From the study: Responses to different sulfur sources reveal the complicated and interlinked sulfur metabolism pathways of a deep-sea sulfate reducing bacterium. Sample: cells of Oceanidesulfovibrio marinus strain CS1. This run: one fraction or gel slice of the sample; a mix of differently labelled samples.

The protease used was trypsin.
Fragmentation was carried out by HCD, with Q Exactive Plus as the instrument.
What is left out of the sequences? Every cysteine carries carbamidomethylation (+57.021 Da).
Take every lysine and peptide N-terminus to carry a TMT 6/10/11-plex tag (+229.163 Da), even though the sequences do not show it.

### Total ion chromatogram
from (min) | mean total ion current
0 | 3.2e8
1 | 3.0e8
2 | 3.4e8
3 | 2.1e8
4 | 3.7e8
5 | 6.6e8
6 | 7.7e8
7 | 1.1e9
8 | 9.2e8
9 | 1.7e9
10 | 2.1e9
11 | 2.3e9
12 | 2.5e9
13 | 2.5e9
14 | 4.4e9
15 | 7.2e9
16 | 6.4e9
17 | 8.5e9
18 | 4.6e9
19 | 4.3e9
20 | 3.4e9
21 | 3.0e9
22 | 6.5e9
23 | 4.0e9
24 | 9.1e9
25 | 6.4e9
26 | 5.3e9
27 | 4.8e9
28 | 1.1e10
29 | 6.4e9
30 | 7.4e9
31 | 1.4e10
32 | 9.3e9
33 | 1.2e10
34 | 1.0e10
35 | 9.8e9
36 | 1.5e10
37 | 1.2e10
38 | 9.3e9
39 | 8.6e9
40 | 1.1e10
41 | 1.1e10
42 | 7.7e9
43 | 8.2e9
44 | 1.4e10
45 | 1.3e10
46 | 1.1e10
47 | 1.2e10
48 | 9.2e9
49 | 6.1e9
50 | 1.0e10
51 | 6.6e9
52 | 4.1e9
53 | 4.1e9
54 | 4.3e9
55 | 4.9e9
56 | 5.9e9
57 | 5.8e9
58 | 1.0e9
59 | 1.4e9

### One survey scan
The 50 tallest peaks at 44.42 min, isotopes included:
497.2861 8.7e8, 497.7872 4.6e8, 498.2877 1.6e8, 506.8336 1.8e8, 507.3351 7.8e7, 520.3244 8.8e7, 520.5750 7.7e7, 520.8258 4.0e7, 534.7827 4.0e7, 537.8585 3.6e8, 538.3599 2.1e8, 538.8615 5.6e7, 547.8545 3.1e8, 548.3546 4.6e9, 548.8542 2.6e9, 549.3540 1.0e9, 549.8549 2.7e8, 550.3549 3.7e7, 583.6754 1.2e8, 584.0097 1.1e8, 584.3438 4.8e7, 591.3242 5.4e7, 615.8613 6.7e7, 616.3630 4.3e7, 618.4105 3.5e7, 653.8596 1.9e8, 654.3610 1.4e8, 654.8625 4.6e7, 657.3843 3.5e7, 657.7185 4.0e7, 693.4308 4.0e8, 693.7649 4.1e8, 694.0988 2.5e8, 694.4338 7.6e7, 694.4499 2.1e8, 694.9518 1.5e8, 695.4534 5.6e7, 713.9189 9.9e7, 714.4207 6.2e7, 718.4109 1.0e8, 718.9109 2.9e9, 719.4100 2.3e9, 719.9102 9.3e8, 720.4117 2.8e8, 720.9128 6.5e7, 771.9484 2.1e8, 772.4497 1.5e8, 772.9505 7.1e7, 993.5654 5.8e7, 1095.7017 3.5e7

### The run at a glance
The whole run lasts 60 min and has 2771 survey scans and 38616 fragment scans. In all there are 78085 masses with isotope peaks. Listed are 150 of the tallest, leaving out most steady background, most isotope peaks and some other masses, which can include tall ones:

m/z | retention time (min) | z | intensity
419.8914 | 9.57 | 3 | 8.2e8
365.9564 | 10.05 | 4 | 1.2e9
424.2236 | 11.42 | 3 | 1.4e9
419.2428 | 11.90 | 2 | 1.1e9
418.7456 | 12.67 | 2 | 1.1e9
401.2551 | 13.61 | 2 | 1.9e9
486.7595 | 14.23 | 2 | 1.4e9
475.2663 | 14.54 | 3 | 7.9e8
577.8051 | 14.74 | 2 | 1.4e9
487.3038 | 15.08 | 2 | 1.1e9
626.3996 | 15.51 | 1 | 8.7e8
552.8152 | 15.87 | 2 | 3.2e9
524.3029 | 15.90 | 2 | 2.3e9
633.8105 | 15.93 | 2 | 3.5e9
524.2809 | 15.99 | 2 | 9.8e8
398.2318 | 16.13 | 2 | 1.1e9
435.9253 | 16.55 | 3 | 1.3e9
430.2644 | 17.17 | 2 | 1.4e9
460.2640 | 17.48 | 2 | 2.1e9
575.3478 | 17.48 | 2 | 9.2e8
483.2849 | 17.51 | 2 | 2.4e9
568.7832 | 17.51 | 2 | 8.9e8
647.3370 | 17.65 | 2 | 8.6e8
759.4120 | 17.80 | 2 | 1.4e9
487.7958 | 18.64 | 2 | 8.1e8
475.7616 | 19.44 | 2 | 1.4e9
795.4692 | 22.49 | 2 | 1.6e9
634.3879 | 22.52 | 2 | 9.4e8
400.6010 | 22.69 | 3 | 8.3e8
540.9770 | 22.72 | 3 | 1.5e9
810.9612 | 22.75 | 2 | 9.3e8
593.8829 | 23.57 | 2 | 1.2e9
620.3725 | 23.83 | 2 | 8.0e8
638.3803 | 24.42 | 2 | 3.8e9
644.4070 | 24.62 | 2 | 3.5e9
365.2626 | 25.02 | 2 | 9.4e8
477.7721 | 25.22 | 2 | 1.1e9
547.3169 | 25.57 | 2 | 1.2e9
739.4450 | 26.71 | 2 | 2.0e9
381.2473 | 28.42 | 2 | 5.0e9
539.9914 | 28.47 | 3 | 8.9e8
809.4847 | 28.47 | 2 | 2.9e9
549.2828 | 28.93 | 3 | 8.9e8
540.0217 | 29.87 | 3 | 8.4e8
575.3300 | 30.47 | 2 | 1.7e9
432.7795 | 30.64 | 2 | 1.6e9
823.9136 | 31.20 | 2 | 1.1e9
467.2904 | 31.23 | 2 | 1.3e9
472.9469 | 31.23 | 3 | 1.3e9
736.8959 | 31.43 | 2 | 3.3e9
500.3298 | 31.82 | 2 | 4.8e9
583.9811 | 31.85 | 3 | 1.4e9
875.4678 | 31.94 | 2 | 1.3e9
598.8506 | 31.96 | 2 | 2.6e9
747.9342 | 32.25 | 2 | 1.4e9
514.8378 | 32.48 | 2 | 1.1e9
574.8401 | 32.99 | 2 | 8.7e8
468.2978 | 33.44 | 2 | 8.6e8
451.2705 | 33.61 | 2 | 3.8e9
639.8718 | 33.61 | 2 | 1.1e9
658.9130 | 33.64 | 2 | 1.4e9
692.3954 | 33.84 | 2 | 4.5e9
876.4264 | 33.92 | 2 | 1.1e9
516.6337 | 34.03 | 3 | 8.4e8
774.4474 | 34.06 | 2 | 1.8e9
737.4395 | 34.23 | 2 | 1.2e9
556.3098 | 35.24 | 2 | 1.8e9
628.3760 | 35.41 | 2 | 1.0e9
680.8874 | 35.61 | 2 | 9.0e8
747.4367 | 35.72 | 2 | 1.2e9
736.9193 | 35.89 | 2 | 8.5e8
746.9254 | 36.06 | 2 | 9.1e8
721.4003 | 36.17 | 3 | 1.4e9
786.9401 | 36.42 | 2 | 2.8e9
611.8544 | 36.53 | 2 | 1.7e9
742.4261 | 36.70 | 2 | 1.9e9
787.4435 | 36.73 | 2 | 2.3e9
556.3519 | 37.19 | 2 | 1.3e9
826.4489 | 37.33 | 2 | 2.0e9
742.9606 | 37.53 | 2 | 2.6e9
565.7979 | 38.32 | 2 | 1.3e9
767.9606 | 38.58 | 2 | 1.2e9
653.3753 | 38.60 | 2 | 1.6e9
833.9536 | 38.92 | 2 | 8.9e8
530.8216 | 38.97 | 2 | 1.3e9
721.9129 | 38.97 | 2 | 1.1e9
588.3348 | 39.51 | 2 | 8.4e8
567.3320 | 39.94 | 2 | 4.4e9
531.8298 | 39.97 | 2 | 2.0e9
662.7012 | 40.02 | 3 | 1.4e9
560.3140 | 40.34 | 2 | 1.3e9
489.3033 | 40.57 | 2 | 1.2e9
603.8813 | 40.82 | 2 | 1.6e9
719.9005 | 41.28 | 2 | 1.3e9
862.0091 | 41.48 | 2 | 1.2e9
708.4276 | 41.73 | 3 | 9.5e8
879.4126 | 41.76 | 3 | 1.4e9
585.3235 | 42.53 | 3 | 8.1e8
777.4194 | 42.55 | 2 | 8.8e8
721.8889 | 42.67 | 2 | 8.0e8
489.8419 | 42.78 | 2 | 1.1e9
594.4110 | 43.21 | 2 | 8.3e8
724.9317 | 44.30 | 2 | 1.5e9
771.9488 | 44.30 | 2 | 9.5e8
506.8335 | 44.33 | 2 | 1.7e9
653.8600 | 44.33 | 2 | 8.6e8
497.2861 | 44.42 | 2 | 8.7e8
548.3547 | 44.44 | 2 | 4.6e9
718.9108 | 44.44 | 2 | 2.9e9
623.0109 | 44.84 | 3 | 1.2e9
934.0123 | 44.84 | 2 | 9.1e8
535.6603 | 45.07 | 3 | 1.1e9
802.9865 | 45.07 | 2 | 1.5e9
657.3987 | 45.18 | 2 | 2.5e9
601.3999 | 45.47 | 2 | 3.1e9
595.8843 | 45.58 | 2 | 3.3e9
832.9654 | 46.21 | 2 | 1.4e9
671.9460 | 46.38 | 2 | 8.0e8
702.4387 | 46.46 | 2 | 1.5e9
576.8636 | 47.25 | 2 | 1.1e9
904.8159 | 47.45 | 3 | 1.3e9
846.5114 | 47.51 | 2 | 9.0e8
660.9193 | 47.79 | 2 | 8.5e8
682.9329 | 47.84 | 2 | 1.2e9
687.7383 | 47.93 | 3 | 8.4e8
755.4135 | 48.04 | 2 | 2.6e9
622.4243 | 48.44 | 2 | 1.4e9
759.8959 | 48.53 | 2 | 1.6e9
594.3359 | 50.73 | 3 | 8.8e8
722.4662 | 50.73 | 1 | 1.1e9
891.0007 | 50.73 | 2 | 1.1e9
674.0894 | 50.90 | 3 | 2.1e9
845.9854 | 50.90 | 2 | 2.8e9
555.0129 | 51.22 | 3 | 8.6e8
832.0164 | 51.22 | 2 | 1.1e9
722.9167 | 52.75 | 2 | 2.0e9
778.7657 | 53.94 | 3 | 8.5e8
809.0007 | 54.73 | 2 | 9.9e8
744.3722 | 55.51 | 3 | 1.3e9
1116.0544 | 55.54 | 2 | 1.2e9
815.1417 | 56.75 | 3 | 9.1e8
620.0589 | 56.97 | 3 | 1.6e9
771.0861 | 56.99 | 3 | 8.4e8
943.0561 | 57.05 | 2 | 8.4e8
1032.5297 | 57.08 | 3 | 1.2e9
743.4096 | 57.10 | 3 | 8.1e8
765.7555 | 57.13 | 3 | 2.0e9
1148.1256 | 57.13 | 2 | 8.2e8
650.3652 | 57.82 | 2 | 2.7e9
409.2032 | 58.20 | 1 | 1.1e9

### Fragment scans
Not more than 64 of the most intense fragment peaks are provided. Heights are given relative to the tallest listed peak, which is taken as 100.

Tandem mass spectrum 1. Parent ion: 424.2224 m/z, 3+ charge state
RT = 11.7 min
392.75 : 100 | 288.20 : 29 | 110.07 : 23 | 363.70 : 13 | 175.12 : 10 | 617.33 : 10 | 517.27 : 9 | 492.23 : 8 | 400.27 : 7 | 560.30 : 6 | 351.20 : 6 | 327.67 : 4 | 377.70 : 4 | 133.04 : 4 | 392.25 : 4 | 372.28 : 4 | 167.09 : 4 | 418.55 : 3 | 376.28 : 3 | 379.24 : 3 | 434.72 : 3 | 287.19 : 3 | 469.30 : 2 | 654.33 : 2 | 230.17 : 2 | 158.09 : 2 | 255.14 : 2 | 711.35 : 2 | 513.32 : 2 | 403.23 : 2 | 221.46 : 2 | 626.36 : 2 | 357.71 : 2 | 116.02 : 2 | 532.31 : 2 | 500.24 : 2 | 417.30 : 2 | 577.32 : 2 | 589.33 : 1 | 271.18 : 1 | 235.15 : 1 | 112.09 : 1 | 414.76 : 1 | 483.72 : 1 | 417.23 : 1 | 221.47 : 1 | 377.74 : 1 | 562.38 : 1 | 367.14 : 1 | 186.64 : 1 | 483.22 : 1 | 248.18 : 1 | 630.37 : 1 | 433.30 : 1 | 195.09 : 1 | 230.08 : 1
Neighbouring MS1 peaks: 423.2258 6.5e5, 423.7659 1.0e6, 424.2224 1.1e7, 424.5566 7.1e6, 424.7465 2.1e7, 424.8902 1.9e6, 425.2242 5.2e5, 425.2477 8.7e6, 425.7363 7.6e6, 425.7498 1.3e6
Candidate: GICGHNDLR
Confidence in the match: confident
Protein: Acetate kinase (ackA, A0A6P1ZHA9)
Matched peaks:
y1: 175.12
y2: 288.20
y3: 403.23
y4: 517.27
y5: 654.33
y5^2+: 327.67
y6: 711.35
b1: 287.19
b2: 400.27
b3: 560.30
b4: 617.33
b5^2+: 377.70
b6^2+: 434.72
b7^2+: 492.23
y1-NH3: 158.09
y2-NH3: 271.18
y4-NH3: 500.24
b7-H2O^2+: 483.22
b7-NH3^2+: 483.72
a2: 372.28
a3: 532.31
a4: 589.33
p-NH3^3+: 418.55
internal-GH-CO: 167.09
internal-GH: 195.09
internal-ND: 230.08
internal-HND: 367.14
immonium H: 110.07
immonium R-NH3: 112.09
immonium C(cam): 133.04
tag ion: 230.17

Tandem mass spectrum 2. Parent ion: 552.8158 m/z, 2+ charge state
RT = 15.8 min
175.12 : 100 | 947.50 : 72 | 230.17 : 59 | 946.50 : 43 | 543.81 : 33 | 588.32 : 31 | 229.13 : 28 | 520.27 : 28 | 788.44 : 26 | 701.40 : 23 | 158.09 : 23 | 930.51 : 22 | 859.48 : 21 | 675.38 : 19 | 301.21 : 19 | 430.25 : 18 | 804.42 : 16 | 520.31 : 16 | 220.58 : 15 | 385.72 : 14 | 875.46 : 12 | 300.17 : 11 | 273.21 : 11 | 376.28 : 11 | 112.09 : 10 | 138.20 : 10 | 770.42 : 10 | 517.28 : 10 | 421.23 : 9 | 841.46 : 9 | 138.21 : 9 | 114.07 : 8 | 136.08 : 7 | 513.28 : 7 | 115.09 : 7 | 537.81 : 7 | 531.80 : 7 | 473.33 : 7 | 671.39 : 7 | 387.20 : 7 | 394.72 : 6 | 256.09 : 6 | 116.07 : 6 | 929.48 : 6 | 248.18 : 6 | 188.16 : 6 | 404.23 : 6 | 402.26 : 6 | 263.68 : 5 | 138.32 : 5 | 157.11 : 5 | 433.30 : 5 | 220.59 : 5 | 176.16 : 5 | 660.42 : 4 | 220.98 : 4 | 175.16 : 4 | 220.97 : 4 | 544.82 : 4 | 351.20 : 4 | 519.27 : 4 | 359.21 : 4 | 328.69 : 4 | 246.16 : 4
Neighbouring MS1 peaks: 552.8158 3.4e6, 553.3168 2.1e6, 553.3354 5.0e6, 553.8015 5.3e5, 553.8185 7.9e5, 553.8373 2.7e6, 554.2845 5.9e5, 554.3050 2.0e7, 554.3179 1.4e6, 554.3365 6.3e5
Candidate: AESALSAAR
Confidence in the match: confident
Protein: ABC transporter substrate-binding protein (DQK91_13695, A0A6P1ZF97)
Matched peaks:
y1: 175.12
y2: 246.16
y4: 404.23
y7: 675.38
y8: 804.42
b1: 301.21
b2: 430.25
b3: 517.28
b4: 588.32
b5: 701.40
b6: 788.44
b7: 859.48
b8: 930.51
y1-H2O: 157.11
y1-NH3: 158.09
y2-NH3: 229.13
y3-NH3: 300.17
y4-NH3: 387.20
b6-H2O: 770.42
b7-H2O: 841.46
a1: 273.21
a2: 402.26
p-H2O^2+: 543.81
immonium R-NH3: 112.09
tag ion: 230.17

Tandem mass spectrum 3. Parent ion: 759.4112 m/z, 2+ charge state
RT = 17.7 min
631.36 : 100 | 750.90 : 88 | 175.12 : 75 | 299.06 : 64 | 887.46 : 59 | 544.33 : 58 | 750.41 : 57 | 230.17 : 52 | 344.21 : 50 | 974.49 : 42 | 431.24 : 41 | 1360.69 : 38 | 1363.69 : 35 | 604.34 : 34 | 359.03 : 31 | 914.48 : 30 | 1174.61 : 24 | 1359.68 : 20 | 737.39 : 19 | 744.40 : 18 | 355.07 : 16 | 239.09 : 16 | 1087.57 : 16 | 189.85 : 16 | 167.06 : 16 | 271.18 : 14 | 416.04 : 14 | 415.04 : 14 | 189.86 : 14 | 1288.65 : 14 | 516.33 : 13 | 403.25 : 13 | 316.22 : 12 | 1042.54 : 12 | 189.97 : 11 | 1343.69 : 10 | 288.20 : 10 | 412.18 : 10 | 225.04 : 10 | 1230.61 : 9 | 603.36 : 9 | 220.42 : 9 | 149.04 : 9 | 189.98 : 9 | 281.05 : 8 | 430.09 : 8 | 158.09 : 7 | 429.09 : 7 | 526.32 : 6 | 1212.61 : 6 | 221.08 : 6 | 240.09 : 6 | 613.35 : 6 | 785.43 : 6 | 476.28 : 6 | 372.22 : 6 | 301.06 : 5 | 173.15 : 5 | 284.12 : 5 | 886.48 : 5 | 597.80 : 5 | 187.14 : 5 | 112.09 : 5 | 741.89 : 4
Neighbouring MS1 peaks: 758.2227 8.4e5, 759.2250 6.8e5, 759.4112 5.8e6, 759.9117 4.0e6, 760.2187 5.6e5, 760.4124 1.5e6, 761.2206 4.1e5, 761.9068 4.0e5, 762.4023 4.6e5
Candidate: NSLSPGEQSTIR
Confidence in the match: confident
Protein: DUF465 domain-containing protein (DQK91_12040, A0A6P1ZIU7)
Matched peaks:
y1: 175.12
y2: 288.20
y4: 476.28
y5: 604.34
y8: 887.46
y9: 974.49
y10: 1087.57
y11: 1174.61
b1: 344.21
b2: 431.24
b3: 544.33
b4: 631.36
b6: 785.43
b7: 914.48
b8: 1042.54
b10: 1230.61
b11: 1343.69
y1-NH3: 158.09
y2-NH3: 271.18
y3-NH3: 372.22
b3-H2O: 526.32
b4-H2O: 613.35
b10-H2O: 1212.61
a1: 316.22
a2: 403.25
a3: 516.33
a4: 603.36
a7: 886.48
p-H2O^2+: 750.41
p-NH3^2+: 750.90
internal-PGE: 284.12
internal-PGEQ: 412.18
immonium R-NH3: 112.09
tag ion: 230.17

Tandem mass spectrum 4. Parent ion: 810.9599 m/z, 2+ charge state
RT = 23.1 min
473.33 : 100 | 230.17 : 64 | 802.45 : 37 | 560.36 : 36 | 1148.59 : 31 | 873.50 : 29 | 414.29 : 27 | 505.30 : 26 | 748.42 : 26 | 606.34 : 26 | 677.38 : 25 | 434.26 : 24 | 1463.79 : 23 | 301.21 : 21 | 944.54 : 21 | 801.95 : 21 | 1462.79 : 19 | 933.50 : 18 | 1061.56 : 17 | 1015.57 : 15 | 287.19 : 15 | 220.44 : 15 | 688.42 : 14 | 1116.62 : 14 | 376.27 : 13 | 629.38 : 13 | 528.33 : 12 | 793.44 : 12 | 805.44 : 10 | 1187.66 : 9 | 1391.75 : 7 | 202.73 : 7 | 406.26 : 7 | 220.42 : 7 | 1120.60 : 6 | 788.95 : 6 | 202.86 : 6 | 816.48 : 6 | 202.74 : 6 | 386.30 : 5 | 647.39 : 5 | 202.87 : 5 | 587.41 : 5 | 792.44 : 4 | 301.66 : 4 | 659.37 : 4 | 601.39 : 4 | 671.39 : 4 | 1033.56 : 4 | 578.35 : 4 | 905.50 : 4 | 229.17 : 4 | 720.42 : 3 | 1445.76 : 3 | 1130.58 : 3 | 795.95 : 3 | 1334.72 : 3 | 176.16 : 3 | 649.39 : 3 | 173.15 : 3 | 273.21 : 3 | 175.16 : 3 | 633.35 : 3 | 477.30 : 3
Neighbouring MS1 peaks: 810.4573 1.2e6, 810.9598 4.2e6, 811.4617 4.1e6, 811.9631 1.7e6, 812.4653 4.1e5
Candidate: GFATAAGQQSPK
Confidence in the match: confident
Protein: ABC transporter substrate-binding protein (DQK91_19555, A0A6P1ZEQ2)
Matched peaks:
y1: 376.27
y2: 473.33
y3: 560.36
y4: 688.42
y5: 816.48
y6: 873.50
y7: 944.54
y8: 1015.57
y9: 1116.62
y10: 1187.66
y11: 1334.72
b1: 287.19
b2: 434.26
b3: 505.30
b4: 606.34
b5: 677.38
b6: 748.42
b7: 805.44
b8: 933.50
b9: 1061.56
b10: 1148.59
y4-NH3: 671.39
b5-H2O: 659.37
b10-H2O: 1130.58
a2: 406.26
a3: 477.30
a4: 578.35
a5: 649.39
a6: 720.42
a8: 905.50
a9: 1033.56
a10: 1120.60
p-H2O^2+: 801.95
p-NH3^2+: 802.45
tag ion: 230.17

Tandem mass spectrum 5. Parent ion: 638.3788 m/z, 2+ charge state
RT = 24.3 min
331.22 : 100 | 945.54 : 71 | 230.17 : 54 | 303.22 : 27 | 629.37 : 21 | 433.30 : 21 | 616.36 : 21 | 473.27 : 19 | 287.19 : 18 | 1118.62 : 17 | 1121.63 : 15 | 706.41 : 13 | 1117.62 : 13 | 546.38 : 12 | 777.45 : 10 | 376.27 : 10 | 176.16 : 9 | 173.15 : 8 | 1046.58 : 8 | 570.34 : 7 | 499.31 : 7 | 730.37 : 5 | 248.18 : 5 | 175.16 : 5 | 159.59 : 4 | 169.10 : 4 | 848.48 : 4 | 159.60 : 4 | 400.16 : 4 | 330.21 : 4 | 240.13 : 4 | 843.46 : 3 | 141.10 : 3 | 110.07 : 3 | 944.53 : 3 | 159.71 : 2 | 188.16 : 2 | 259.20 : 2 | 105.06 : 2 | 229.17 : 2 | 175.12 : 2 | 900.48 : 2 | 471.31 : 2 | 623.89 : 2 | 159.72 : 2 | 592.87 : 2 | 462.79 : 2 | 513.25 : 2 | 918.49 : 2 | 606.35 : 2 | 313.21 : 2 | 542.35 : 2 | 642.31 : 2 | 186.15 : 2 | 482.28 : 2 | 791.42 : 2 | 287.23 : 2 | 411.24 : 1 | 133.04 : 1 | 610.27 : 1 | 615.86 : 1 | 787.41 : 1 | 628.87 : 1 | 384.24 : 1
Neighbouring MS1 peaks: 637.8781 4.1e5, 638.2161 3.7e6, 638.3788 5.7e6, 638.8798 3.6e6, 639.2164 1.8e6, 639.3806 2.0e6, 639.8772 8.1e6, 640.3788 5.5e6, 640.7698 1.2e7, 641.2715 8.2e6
Candidate: TPAACLGK
Confidence in the match: confident
Protein: Dissimilatory-type sulfite reductase subunit alpha (dsrA, A0A6P1ZMT0)
Matched peaks:
y1: 376.27
y2: 433.30
y3: 546.38
y4: 706.41
y5: 777.45
y6: 848.48
y7: 945.54
y7^2+: 473.27
b1: 331.22
b3: 499.31
b4: 570.34
b5: 730.37
b6: 843.46
b7: 900.48
a1: 303.22
a3: 471.31
a4: 542.35
p-H2O^2+: 629.37
internal-PA-CO: 141.10
internal-PA: 169.10
internal-PAA: 240.13
internal-PAAC: 400.16
internal-PAACL: 513.25
immonium C(cam): 133.04
tag ion: 230.17

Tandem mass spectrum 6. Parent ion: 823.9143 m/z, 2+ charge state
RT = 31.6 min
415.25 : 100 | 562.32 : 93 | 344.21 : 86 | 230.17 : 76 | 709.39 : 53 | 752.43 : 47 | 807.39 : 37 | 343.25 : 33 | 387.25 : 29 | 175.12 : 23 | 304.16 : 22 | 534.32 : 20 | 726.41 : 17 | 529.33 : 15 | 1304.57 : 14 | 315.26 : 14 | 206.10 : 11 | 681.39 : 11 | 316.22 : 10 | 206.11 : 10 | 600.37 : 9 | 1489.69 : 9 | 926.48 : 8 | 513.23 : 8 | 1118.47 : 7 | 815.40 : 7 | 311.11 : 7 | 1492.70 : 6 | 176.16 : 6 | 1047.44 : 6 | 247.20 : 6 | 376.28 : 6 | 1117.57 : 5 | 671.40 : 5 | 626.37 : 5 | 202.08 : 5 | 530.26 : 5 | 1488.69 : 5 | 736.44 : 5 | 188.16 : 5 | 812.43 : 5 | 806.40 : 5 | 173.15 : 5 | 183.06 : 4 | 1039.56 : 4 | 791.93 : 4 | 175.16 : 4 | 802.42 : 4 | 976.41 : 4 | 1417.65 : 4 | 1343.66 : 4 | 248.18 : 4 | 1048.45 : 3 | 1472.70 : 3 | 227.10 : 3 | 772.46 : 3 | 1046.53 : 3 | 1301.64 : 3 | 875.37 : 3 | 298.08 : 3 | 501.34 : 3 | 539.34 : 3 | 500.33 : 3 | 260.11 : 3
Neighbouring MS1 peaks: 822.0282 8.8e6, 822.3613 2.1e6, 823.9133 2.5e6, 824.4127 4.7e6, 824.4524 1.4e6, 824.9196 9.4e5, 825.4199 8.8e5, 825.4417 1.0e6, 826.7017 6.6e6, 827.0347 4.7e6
Candidate: LWAATNCAPEER
Confidence in the match: confident
Protein: Adenylyl-sulfate reductase subunit alpha (DQK91_00230, A0A6P1ZPA3)
Matched peaks:
y1: 175.12
y2: 304.16
y4: 530.26
y7: 875.37
y8: 976.41
y11: 1304.57
b1: 343.25
b2: 529.33
b3: 600.37
b4: 671.40
b5: 772.46
b7: 1046.53
b8: 1117.57
b10: 1343.66
b11: 1472.70
y4-NH3: 513.23
a1: 315.26
a2: 501.34
p-NH3^2+: 815.40
tag ion: 230.17

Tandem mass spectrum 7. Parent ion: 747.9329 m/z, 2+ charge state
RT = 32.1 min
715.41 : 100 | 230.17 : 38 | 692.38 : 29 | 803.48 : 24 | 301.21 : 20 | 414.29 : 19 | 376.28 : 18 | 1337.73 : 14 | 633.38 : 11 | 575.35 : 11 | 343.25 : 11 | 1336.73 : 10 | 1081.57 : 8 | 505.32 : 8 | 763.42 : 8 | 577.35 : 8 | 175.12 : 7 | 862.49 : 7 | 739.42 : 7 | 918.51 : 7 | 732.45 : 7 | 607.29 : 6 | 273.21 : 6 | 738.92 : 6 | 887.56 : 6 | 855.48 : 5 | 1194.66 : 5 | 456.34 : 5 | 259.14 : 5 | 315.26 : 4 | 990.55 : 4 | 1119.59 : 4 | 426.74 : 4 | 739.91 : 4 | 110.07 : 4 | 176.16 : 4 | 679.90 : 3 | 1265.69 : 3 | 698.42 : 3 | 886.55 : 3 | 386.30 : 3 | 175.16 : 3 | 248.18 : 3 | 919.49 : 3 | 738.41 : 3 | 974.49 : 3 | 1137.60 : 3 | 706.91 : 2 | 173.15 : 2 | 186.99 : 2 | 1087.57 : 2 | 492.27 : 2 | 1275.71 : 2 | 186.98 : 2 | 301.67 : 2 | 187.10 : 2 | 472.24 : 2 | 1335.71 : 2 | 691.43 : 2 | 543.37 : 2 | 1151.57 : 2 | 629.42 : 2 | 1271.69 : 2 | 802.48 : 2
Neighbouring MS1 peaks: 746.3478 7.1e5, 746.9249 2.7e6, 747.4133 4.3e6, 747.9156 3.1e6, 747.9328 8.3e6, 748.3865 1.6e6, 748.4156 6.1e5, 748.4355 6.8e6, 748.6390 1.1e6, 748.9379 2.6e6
Candidate: ALYDAVQEK
Confidence in the match: confident
Protein: OmpH family outer membrane protein (E8L03_09855, A0ABX6NF63)
Matched peaks:
y1: 376.28
y2: 505.32
y3: 633.38
y4: 732.45
y5: 803.48
y6: 918.51
y7: 1081.57
y8: 1194.66
b1: 301.21
b2: 414.29
b3: 577.35
b4: 692.38
b5: 763.42
b6: 862.49
b7: 990.55
b8: 1119.59
y4-NH3: 715.41
a1: 273.21
a2: 386.30
p-H2O^2+: 738.92
p-NH3^2+: 739.42
tag ion: 230.17

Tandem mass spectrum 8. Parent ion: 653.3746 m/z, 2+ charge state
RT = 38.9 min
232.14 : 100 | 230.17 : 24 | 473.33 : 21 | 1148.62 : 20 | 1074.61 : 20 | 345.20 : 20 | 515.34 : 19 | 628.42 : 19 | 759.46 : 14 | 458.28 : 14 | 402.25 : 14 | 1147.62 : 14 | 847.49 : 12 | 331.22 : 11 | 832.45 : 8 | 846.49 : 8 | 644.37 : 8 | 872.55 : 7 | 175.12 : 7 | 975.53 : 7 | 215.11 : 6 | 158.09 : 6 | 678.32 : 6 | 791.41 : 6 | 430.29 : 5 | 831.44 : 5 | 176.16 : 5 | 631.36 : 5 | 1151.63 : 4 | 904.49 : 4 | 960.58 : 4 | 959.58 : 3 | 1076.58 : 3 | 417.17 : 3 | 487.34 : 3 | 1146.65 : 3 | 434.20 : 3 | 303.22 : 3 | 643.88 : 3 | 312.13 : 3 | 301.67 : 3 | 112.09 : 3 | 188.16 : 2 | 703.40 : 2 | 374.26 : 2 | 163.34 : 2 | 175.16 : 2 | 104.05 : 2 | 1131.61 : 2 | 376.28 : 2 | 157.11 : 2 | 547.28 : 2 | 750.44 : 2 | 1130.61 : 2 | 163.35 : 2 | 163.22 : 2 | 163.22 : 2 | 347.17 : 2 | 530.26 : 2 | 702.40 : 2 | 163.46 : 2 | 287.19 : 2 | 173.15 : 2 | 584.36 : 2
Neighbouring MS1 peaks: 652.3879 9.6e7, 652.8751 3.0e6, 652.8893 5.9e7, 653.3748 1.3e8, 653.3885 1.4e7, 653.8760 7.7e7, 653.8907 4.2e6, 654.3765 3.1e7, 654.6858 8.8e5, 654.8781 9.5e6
Candidate: TAIIMLSDGR
Confidence in the match: confident
Protein: OmpA-like domain-containing protein (DQK91_12675, A0A6P1ZG84)
Matched peaks:
y1: 175.12
y2: 232.14
y3: 347.17
y4: 434.20
y5: 547.28
y6: 678.32
y7: 791.41
y8: 904.49
y9: 975.53
b1: 331.22
b2: 402.25
b3: 515.34
b4: 628.42
b5: 759.46
b6: 872.55
b7: 959.58
b8: 1074.61
y1-H2O: 157.11
y1-NH3: 158.09
y2-NH3: 215.11
y4-NH3: 417.17
y5-NH3: 530.26
a1: 303.22
a2: 374.26
a3: 487.34
p-H2O^2+: 644.37
immonium M: 104.05
immonium R-NH3: 112.09
tag ion: 230.17
b7 isotope: 960.58

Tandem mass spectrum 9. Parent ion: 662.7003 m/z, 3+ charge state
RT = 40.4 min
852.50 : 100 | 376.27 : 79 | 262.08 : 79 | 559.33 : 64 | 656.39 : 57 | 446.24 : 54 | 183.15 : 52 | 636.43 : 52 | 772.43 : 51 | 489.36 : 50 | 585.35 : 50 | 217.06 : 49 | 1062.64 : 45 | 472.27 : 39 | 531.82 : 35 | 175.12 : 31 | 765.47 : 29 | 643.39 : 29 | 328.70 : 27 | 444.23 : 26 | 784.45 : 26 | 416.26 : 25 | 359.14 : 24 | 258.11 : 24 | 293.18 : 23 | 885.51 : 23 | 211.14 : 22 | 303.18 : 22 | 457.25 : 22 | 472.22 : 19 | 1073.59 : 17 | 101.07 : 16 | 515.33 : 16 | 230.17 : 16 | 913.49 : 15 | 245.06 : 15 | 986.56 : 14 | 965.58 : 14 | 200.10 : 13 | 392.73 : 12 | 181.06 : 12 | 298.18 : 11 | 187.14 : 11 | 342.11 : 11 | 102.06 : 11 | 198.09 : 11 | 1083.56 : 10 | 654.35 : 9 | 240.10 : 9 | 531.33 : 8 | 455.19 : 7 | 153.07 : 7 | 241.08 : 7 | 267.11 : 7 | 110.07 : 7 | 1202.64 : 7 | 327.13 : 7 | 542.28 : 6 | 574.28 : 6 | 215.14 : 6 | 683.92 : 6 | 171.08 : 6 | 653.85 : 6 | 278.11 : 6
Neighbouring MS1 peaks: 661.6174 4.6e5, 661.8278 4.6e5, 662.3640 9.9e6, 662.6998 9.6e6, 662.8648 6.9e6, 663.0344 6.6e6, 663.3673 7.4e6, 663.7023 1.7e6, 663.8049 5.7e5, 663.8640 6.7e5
Candidate: NQLAQESTIEQVLQR
Confidence in the match: confident
Protein: Amino acid ABC transporter substrate-binding protein (DQK91_17565, A0A6P1ZCS0)
Matched peaks:
y1: 175.12
y2: 303.18
y3: 416.26
y4: 515.33
y5: 643.39
y6: 772.43
y7: 885.51
y8: 986.56
y9: 1073.59
y10: 1202.64
b2: 472.27
b3: 585.35
b4: 656.39
b5: 784.45
b6: 913.49
b8-H2O: 1083.56
immonium Q: 101.07
immonium E: 102.06
tag ion: 230.17

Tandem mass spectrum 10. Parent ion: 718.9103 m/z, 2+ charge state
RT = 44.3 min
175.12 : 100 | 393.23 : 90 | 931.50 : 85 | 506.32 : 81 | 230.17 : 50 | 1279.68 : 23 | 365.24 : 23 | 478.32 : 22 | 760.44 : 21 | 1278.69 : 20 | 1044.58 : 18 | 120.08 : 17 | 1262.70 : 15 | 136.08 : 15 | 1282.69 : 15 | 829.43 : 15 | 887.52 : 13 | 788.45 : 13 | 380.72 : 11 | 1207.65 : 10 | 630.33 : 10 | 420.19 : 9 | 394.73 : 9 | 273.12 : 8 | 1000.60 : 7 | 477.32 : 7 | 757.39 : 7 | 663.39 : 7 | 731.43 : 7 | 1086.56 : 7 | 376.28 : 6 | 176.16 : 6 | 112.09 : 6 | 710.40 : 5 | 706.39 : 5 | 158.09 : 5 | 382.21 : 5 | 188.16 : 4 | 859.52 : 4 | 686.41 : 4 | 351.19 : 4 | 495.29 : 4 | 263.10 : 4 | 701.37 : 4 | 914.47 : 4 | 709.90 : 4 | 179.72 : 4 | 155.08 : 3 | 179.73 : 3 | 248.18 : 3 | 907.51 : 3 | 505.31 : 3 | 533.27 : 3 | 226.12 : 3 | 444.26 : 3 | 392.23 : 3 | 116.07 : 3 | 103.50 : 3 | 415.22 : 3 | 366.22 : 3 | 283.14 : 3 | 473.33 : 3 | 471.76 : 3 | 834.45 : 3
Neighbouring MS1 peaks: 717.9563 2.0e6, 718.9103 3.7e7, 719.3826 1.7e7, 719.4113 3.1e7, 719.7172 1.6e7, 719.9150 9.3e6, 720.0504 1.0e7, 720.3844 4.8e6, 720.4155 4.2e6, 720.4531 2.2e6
Candidate: YIPQGVLFDR
Confidence in the match: confident
Protein: Periplasmic [NiFe] hydrogenase large subunit (DQK91_07035, A0A6P1ZIP9)
Matched peaks:
y1: 175.12
y6: 706.39
y7: 834.45
y8: 931.50
y9: 1044.58
b1: 393.23
b2: 506.32
b4: 731.43
b5: 788.45
b6: 887.52
b7: 1000.60
b9: 1262.70
y1-NH3: 158.09
y2-NH3: 273.12
y3-NH3: 420.19
y4-NH3: 533.27
y8-NH3: 914.47
a1: 365.24
a2: 478.32
a6: 859.52
p-H2O^2+: 709.90
p-NH3^2+: 710.40
internal-PQ: 226.12
internal-FD: 263.10
internal-PQG: 283.14
internal-PQGV: 382.21
internal-PQGVL: 495.29
immonium R-NH3: 112.09
immonium F: 120.08
immonium Y: 136.08
tag ion: 230.17
Further peaks fit a co-eluting peptide: GDLDAQLSGYFPGETK (3+), giving y1 376.28, y2 477.32, b4 630.33, y4 663.39, b5 701.37, y5 760.44, b6 829.43, y6 907.51, b9 1086.56

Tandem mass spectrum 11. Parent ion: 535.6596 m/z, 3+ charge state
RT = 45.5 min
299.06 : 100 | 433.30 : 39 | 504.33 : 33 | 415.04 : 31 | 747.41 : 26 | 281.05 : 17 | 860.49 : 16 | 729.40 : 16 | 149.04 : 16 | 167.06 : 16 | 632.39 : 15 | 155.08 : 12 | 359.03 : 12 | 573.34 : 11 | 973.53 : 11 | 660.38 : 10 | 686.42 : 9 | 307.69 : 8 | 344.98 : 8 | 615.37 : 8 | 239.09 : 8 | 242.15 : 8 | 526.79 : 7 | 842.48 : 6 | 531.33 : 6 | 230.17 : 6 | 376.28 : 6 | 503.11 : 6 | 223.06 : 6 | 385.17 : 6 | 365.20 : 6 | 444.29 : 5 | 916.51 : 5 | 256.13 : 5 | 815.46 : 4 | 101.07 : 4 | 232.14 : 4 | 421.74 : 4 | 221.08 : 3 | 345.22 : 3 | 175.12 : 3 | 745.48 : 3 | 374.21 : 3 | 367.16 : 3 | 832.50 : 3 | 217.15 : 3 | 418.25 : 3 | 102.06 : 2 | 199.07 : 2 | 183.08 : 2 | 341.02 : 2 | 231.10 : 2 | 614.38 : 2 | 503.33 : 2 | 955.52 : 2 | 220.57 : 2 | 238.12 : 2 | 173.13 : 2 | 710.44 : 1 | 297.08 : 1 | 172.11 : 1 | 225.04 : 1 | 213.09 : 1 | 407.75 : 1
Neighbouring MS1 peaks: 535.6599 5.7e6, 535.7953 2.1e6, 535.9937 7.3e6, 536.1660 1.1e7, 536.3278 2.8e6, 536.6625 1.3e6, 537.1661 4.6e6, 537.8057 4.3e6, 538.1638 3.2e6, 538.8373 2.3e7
Candidate: STIESILQAGK
Confidence in the match: confident
Protein: Amino acid ABC transporter substrate-binding protein (DQK91_19230, A0A6P1ZBH2)
Matched peaks:
y1: 376.28
y2: 433.30
y2^2+: 217.15
y3: 504.33
y4: 632.39
y5: 745.48
b2: 418.25
b3: 531.33
b4: 660.38
b5: 747.41
b6: 860.49
y4-H2O: 614.38
y4-NH3: 615.37
b5-H2O: 729.40
b6-H2O: 842.48
a3: 503.33
a6: 832.50
immonium Q: 101.07
immonium E: 102.06
tag ion: 230.17

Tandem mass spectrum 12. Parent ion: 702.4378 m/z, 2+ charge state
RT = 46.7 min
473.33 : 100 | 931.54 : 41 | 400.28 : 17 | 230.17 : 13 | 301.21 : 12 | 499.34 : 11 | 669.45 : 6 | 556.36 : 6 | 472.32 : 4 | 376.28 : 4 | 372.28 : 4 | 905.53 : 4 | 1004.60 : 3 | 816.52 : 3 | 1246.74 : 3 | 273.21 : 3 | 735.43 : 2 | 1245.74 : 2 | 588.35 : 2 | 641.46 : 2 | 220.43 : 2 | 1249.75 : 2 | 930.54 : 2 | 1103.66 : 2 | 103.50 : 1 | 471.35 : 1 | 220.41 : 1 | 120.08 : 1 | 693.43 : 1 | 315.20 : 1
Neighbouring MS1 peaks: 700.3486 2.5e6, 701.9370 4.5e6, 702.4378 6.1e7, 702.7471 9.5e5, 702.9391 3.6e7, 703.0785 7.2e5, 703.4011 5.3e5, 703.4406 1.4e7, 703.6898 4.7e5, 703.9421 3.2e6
Candidate: AVVGLFDPK
Confidence in the match: confident
Protein: DNA-binding protein (DQK91_06515, A0A6P1ZJR2)
Matched peaks:
y1: 376.28
y2: 473.33
y3: 588.35
y4: 735.43
y6: 905.53
y7: 1004.60
y8: 1103.66
b1: 301.21
b2: 400.28
b3: 499.34
b4: 556.36
b5: 669.45
b6: 816.52
b7: 931.54
a1: 273.21
a2: 372.28
a3: 471.35
a5: 641.46
p-H2O^2+: 693.43
immonium F: 120.08
tag ion: 230.17

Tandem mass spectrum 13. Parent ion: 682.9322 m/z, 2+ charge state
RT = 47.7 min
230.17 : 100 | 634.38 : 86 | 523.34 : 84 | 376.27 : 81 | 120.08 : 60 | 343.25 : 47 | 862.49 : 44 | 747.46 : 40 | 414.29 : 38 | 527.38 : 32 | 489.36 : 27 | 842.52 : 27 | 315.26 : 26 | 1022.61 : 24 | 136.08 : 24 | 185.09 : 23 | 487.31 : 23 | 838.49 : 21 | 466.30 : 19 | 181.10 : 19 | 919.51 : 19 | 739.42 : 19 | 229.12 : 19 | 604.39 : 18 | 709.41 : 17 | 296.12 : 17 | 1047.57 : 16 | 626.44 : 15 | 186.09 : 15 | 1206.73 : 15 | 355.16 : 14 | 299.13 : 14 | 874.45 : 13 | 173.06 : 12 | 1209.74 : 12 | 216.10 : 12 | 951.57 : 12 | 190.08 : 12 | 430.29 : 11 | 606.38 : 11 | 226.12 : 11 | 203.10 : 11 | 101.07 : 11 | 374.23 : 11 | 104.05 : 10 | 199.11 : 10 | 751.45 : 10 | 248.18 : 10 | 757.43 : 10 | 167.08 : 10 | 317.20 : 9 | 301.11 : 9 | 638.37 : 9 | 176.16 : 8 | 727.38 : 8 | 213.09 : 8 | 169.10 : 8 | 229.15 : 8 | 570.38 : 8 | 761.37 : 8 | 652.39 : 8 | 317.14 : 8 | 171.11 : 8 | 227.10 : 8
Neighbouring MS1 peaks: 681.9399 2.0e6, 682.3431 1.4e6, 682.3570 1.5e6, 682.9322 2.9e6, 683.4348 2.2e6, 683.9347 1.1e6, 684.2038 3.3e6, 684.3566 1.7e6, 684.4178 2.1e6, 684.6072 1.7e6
Candidate: IAIVTDFK
Confidence in the match: confident
Protein: Large ribosomal subunit protein uL10 (rplJ, A0ABX6NLF8)
Matched peaks:
y1: 376.27
y2: 523.34
y3: 638.37
y4: 739.42
y5: 838.49
y6: 951.57
y7: 1022.61
b1: 343.25
b2: 414.29
b3: 527.38
b4: 626.44
b6: 842.52
a1: 315.26
immonium F: 120.08
tag ion: 230.17

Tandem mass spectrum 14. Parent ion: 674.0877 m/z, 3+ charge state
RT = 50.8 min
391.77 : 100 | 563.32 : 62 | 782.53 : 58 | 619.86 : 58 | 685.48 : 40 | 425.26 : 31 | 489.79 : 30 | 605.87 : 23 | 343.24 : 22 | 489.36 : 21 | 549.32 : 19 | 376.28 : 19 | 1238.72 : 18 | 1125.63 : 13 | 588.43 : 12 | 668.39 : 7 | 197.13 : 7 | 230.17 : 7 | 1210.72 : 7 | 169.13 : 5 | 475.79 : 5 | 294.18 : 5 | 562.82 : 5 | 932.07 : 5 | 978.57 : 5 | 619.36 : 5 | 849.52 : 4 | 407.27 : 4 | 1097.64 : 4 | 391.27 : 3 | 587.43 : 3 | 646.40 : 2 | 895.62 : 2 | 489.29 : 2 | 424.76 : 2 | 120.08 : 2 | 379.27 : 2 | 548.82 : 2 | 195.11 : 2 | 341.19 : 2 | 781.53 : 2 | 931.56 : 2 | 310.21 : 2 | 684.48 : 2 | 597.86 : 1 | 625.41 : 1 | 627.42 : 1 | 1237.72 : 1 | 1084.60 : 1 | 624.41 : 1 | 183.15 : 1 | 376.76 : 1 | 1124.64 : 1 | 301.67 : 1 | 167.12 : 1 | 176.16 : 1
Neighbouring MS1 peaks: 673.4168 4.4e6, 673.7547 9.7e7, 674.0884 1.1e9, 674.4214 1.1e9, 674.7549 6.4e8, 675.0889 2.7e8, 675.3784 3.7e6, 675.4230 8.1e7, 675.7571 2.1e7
Candidate: KFDEFLPPVIK
Confidence in the match: confident
Protein: Dissimilatory-type sulfite reductase subunit beta (dsrB, A0A6P1ZKV4)
Matched peaks:
y1: 376.28
y2: 489.36
y3: 588.43
y4: 685.48
y4^2+: 343.24
y5: 782.53
y5^2+: 391.77
y6: 895.62
b1: 587.43
b3: 849.52
b3^2+: 425.26
b4: 978.57
b4^2+: 489.79
b5: 1125.63
b5^2+: 563.32
b6: 1238.72
b6^2+: 619.86
b7^2+: 668.39
a5: 1097.64
a6: 1210.72
internal-PP-CO: 167.12
internal-PV-CO: 169.13
internal-PP: 195.11
internal-PV: 197.13
internal-PPV: 294.18
internal-PVI: 310.21
internal-LPPV: 407.27
immonium F: 120.08
tag ion: 230.17

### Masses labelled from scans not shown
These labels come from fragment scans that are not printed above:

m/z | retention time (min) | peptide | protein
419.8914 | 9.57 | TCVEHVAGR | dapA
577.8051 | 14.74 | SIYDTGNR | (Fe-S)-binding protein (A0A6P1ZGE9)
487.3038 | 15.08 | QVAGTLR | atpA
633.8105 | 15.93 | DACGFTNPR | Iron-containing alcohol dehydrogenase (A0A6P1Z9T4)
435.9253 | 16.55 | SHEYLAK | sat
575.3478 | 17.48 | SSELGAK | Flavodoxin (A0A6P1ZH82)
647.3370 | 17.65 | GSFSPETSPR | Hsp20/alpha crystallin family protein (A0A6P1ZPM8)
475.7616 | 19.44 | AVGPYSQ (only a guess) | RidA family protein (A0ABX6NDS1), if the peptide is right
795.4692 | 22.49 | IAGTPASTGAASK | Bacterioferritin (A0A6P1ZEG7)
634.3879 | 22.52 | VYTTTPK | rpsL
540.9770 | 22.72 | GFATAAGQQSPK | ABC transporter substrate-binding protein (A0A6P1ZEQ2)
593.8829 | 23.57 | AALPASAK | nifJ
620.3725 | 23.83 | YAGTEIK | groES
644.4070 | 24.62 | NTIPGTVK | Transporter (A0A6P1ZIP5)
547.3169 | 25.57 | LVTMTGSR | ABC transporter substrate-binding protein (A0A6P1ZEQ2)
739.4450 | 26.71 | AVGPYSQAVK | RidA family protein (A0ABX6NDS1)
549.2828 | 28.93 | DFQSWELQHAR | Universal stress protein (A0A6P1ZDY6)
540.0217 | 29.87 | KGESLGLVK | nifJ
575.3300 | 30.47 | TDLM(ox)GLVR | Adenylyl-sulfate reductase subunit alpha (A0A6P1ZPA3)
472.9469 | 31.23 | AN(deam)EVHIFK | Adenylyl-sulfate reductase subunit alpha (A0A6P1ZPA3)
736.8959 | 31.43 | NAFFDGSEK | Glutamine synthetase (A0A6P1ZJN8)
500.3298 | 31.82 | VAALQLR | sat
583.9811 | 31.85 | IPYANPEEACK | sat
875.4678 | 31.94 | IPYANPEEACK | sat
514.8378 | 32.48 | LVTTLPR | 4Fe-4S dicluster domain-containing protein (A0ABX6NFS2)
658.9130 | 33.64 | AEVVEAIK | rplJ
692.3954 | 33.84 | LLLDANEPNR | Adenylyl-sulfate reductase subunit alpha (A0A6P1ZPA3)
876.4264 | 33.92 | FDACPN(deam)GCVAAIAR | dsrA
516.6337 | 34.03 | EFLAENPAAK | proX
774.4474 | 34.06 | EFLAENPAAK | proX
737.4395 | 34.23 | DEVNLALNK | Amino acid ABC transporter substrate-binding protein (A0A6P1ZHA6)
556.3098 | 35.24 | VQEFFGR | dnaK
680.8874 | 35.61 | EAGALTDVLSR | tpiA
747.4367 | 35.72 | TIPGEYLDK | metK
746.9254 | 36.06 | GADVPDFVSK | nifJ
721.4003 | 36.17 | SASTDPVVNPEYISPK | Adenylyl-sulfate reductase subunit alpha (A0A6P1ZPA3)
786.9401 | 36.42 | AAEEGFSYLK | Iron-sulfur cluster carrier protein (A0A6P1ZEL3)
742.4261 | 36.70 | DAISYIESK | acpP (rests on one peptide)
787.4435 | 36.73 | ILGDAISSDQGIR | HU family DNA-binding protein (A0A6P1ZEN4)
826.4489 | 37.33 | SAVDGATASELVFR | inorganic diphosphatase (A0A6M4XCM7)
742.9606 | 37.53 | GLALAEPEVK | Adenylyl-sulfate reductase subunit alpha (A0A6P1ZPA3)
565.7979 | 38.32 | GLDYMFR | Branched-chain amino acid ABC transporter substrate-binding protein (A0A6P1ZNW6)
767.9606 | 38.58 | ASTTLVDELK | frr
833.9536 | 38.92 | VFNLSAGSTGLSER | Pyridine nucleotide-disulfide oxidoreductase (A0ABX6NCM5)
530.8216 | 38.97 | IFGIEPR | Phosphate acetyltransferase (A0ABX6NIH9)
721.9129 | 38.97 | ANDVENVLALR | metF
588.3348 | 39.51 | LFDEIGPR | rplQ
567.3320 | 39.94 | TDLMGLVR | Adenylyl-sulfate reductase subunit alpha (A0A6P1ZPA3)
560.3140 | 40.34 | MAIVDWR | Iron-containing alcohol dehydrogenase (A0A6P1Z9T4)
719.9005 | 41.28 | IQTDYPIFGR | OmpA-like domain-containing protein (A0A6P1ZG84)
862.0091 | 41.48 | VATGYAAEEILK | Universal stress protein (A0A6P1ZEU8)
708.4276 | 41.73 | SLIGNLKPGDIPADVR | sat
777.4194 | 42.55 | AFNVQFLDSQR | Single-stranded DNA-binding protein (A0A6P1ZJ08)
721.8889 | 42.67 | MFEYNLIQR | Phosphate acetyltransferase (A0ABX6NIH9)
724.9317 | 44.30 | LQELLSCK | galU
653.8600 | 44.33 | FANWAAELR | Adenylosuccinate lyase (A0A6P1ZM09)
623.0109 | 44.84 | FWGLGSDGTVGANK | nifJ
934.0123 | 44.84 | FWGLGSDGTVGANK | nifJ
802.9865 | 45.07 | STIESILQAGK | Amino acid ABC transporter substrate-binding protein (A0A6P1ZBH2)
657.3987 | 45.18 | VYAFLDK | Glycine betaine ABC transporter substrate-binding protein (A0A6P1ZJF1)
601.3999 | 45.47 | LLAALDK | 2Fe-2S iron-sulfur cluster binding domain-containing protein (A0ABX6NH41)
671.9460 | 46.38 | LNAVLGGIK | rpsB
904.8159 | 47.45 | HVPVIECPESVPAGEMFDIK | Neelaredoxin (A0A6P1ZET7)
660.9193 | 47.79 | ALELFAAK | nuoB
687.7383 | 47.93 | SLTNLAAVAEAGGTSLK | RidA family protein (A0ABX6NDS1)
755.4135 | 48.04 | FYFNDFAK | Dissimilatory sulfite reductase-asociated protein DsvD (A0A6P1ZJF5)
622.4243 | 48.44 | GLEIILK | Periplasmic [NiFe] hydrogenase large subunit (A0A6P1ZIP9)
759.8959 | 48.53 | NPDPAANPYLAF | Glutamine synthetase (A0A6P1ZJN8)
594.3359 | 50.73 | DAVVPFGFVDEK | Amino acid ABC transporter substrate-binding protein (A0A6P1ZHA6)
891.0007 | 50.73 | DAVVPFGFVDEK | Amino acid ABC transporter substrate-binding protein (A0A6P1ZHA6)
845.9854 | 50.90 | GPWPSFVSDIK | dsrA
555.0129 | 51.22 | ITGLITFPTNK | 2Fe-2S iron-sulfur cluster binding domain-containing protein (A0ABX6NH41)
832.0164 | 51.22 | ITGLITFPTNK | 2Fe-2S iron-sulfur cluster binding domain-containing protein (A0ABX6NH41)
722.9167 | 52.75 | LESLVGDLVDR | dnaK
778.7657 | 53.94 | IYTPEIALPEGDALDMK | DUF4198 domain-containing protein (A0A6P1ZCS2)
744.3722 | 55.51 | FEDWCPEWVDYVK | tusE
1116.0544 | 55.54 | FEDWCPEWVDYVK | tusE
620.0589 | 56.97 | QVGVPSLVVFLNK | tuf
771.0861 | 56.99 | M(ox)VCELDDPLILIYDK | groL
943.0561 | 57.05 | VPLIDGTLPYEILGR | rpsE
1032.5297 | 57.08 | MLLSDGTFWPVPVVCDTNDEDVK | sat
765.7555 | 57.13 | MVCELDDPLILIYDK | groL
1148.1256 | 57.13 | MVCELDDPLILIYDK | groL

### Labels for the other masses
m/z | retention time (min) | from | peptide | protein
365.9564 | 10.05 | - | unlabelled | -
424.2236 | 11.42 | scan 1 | GICGHNDLR | ackA
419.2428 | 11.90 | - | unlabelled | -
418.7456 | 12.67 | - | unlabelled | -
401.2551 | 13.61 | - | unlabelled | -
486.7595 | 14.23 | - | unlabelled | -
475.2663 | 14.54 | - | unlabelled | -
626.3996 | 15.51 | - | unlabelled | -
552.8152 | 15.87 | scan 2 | AESALSAAR | ABC transporter substrate-binding protein (A0A6P1ZF97)
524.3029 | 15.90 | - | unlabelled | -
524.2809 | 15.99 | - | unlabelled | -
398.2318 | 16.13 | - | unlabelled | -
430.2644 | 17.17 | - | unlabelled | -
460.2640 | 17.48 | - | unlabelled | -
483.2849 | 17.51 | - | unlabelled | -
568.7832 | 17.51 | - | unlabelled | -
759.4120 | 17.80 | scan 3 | NSLSPGEQSTIR | DUF465 domain-containing protein (A0A6P1ZIU7)
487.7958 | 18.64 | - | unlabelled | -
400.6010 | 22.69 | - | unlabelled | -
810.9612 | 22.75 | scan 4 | GFATAAGQQSPK | ABC transporter substrate-binding protein (A0A6P1ZEQ2)
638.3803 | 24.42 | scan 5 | TPAACLGK | dsrA
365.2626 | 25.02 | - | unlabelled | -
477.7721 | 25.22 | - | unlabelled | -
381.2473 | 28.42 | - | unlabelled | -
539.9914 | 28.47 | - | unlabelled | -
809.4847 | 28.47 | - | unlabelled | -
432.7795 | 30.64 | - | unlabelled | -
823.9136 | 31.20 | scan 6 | LWAATNCAPEER | Adenylyl-sulfate reductase subunit alpha (A0A6P1ZPA3)
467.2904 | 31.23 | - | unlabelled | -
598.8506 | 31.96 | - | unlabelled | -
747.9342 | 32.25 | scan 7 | ALYDAVQEK | OmpH family outer membrane protein (A0ABX6NF63)
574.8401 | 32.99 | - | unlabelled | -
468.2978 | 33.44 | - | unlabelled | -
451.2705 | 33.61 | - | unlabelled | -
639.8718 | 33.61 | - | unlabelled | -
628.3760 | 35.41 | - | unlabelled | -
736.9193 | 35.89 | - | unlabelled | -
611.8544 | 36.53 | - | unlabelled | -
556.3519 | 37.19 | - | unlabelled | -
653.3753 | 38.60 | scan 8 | TAIIMLSDGR | OmpA-like domain-containing protein (A0A6P1ZG84)
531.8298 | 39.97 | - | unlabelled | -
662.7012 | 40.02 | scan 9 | NQLAQESTIEQVLQR | Amino acid ABC transporter substrate-binding protein (A0A6P1ZCS0)
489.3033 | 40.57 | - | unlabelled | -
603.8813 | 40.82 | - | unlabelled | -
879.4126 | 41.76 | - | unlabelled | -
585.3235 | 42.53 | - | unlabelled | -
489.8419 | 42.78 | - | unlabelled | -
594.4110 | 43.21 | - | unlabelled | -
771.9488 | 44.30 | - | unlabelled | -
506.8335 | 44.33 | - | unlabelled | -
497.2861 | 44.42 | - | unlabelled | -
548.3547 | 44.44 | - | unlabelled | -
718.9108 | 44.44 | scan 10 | YIPQGVLFDR | Periplasmic [NiFe] hydrogenase large subunit (A0A6P1ZIP9)
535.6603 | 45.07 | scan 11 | STIESILQAGK | Amino acid ABC transporter substrate-binding protein (A0A6P1ZBH2)
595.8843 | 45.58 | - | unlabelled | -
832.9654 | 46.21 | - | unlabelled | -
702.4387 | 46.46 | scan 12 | AVVGLFDPK | DNA-binding protein (A0A6P1ZJR2)
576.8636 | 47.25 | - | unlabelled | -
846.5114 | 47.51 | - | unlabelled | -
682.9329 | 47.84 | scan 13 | IAIVTDFK | rplJ
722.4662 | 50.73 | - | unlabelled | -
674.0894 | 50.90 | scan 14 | KFDEFLPPVIK | dsrB
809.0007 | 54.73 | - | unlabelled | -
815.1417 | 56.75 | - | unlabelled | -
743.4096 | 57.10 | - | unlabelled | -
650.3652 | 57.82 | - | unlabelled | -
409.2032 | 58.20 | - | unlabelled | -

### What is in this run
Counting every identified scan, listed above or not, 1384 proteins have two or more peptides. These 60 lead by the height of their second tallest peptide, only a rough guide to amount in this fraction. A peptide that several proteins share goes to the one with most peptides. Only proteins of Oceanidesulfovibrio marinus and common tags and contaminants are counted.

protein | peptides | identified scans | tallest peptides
Adenylyl-sulfate reductase subunit alpha (DQK91_00230, A0A6P1ZPA3) | 42 | 151 | 4.5e9 4.4e9 2.6e9
Dissimilatory-type sulfite reductase subunit alpha (dsrA, A0A6P1ZMT0) | 17 | 75 | 3.8e9 2.8e9 1.1e9
Chaperone protein DnaK (dnaK, A0A6P1ZEN0) | 16 | 37 | 2.0e9 1.8e9 7.8e8
Glutamine synthetase (DQK91_03950, A0A6P1ZJN8) | 20 | 51 | 3.3e9 1.6e9 2.6e8
sulfate adenylyltransferase (sat, A0A6P1ZKR7) | 36 | 101 | 4.8e9 1.4e9 1.3e9
Periplasmic [NiFe] hydrogenase large subunit (DQK91_07035, A0A6P1ZIP9) | 32 | 96 | 2.9e9 1.4e9 2.4e8
RidA family protein (E8L03_07315, A0ABX6NDS1) | 6 | 16 | 2.0e9 1.4e9 8.4e8
Iron-containing alcohol dehydrogenase (DQK91_21595, A0A6P1Z9T4) | 19 | 74 | 3.5e9 1.3e9 5.8e8
OmpA-like domain-containing protein (DQK91_12675, A0A6P1ZG84) | 15 | 47 | 1.6e9 1.3e9 4.2e8
Pyruvate:ferredoxin oxidoreductase (nifJ, A0ABX6NC80) | 46 | 133 | 1.2e9 1.2e9 9.1e8
ABC transporter substrate-binding protein (DQK91_19555, A0A6P1ZEQ2) | 26 | 72 | 1.5e9 1.2e9 4.5e8
Large ribosomal subunit protein uL10 (rplJ, A0ABX6NLF8) | 4 | 13 | 1.4e9 1.2e9 2.8e7
2Fe-2S iron-sulfur cluster binding domain-containing protein (E8L03_11880, A0ABX6NH41) | 32 | 111 | 3.1e9 1.1e9 5.6e8
Amino acid ABC transporter substrate-binding protein (DQK91_12575, A0A6P1ZHA6) | 6 | 14 | 1.2e9 8.8e8 5.7e7
Phosphate acetyltransferase (E8L03_10970, A0ABX6NIH9) | 13 | 36 | 1.3e9 8.0e8 5.8e8
WD40 repeat domain-containing protein (DQK91_09075, A0A6P1ZGB4) | 9 | 33 | 7.7e8 7.5e8 4.8e8
Acetate kinase (ackA, A0A6P1ZHA9) | 9 | 21 | 1.4e9 7.2e8 5.7e8
S-adenosylmethionine synthase (metK, A0A6P1ZJX8) | 11 | 33 | 1.2e9 7.0e8 2.4e8
ATP synthase subunit alpha (atpA, A0A6P1ZNI9) | 15 | 32 | 1.1e9 6.1e8 3.5e8
UDP-glucose 6-dehydrogenase (DQK91_06730, A0A6P1ZMD2) | 6 | 16 | 6.0e8 5.8e8 1.8e8
Elongation factor Tu (tuf, A0ABX6NCX7) | 9 | 19 | 1.6e9 5.7e8 2.5e7
Sulfite reductase (tusE, A0A6P1ZFL0) | 9 | 41 | 1.3e9 5.4e8 2.8e8
3-dehydroquinate synthase II family protein (E8L03_13390, A0ABX6NH31) | 5 | 16 | 6.7e8 5.4e8 2.6e8
Adenylyl-sulfate reductase subunit beta (aprB, A0A6P1ZM66) | 10 | 121 | 5.7e8 5.2e8 2.4e8
Acyl-CoA dehydrogenase (E8L03_08910, A0ABX6NEM8) | 15 | 31 | 7.2e8 4.9e8 4.0e8
Dissimilatory-type sulfite reductase subunit beta (dsrB, A0A6P1ZKV4) | 22 | 63 | 2.1e9 4.8e8 3.6e8
Formate dehydrogenase (DQK91_15335, A0A6P1ZEJ8) | 6 | 16 | 6.7e8 4.8e8 2.7e8
DUF4198 domain-containing protein (DQK91_18590, A0A6P1ZCS2) | 21 | 74 | 8.5e8 4.7e8 2.0e8
Transcriptional regulator (DQK91_08615, A0A6P1ZHX4) | 3 | 7 | 6.1e8 4.7e8 4.2e6
S41 family peptidase (E8L03_06145, A0ABX6NFZ7) | 10 | 25 | 4.6e8 4.6e8 1.1e8
inorganic diphosphatase (DQK91_20870, A0A6M4XCM7) | 18 | 36 | 2.0e9 4.4e8 1.1e8
Hydroxylamine reductase (priS, A0ABX6NGL5) | 18 | 32 | 6.7e8 4.4e8 4.3e8
Pyridine nucleotide-disulfide oxidoreductase (E8L03_03750, A0ABX6NCM5) | 15 | 27 | 8.9e8 4.3e8 7.6e7
Glucose-1-phosphate thymidylyltransferase (rfbA, A0A6P1ZM82) | 7 | 11 | 4.6e8 4.3e8 1.9e8
Carbohydrate ABC transporter substrate-binding protein (DQK91_16830, A0A6P1ZCR0) | 14 | 29 | 6.2e8 4.2e8 1.5e8
Glyceraldehyde-3-phosphate dehydrogenase (gap, A0A6P1ZJK8) | 9 | 22 | 6.2e8 4.1e8 3.9e8
Uncharacterized protein (DQK91_10590, A0A6P1ZGX4) | 8 | 20 | 6.9e8 4.1e8 1.3e8
CoB--CoM heterodisulfide reductase iron-sulfur subunit A family protein (DQK91_00235, A0A6P1ZKR0) | 10 | 24 | 5.0e8 4.0e8 2.2e8
ATP synthase subunit beta (atpD, A0A6P1ZNR4) | 20 | 53 | 5.5e8 3.7e8 3.3e8
cytochrome-c3 hydrogenase (DQK91_07030, A0A6P1ZIM3) | 13 | 35 | 7.6e8 3.7e8 1.3e8
Gamma-glutamyl phosphate reductase (proA, A0ABX6NCR7) | 7 | 26 | 6.5e8 3.7e8 1.5e7
Aminodeoxychorismate lyase (E8L03_08820, A0ABX6NFM4) | 6 | 17 | 4.9e8 3.6e8 1.3e8
Chaperonin GroEL (groL, A0A6P1ZMB9) | 19 | 50 | 8.4e8 3.5e8 1.6e8
Polyribonucleotide nucleotidyltransferase (pnp, A0ABX6NLN8) | 11 | 36 | 7.5e8 3.4e8 1.4e8
Dissimilatory sulfite reductase-asociated protein DsvD (DQK91_03405, A0A6P1ZJF5) | 4 | 27 | 2.6e9 3.4e8 3.2e6
Alpha-hydroxy-acid oxidizing protein (DQK91_06525, A0A6P1ZI89) | 5 | 9 | 6.0e8 3.4e8 1.5e7
Alanine--tRNA ligase (alaS, A0ABX6NMT4) | 8 | 13 | 3.6e8 3.3e8 2.1e8
Phosphoenolpyruvate synthase (DQK91_06945, A0A6P1ZK04) | 20 | 41 | 7.3e8 3.2e8 1.5e8
Inosine-5'-monophosphate dehydrogenase (guaB, A0A6P1ZEJ9) | 9 | 17 | 6.5e8 3.2e8 2.8e8
Co-chaperonin GroES (groES, A0A6P1ZKX3) | 2 | 15 | 8.0e8 3.2e8
TRAP transporter substrate-binding protein (E8L03_18850, A0ABX6NJM5) | 6 | 9 | 3.7e8 3.2e8 6.9e7
Efflux RND transporter periplasmic adaptor subunit (DQK91_15645, A0A6P1ZHR5) | 5 | 9 | 3.7e8 3.2e8 8.4e7
Glycine/betaine ABC transporter substrate-binding protein (E8L03_12620, A0ABX6NI35) | 3 | 4 | 3.7e8 3.2e8 1.2e6
Rubrerythrin (DQK91_18450, A0A6P1ZBI9) | 4 | 6 | 7.3e8 3.0e8 1.7e6
Translation initiation factor IF-2 (infB, A0A6P1ZGM7) | 10 | 19 | 6.8e8 2.9e8 1.5e8
Small ribosomal subunit protein uS4 (rpsD, A0A6P1ZCP6) | 3 | 12 | 3.3e8 2.9e8 2.7e6
Aminotransferase (DQK91_00465, A0A6P1ZKY0) | 4 | 8 | 3.1e8 2.8e8 1.0e7
Branched-chain amino acid ABC transporter substrate-binding protein (DQK91_04950, A0A6P1ZNW6) | 15 | 58 | 1.3e9 2.7e8 1.0e8
Transcription termination factor Rho (rho, A0A6P1ZIF2) | 5 | 14 | 4.4e8 2.7e8 1.1e8
Phenylacetate--CoA ligase (DQK91_10110, A0A6P1ZHX6) | 8 | 15 | 5.4e8 2.6e8 1.7e8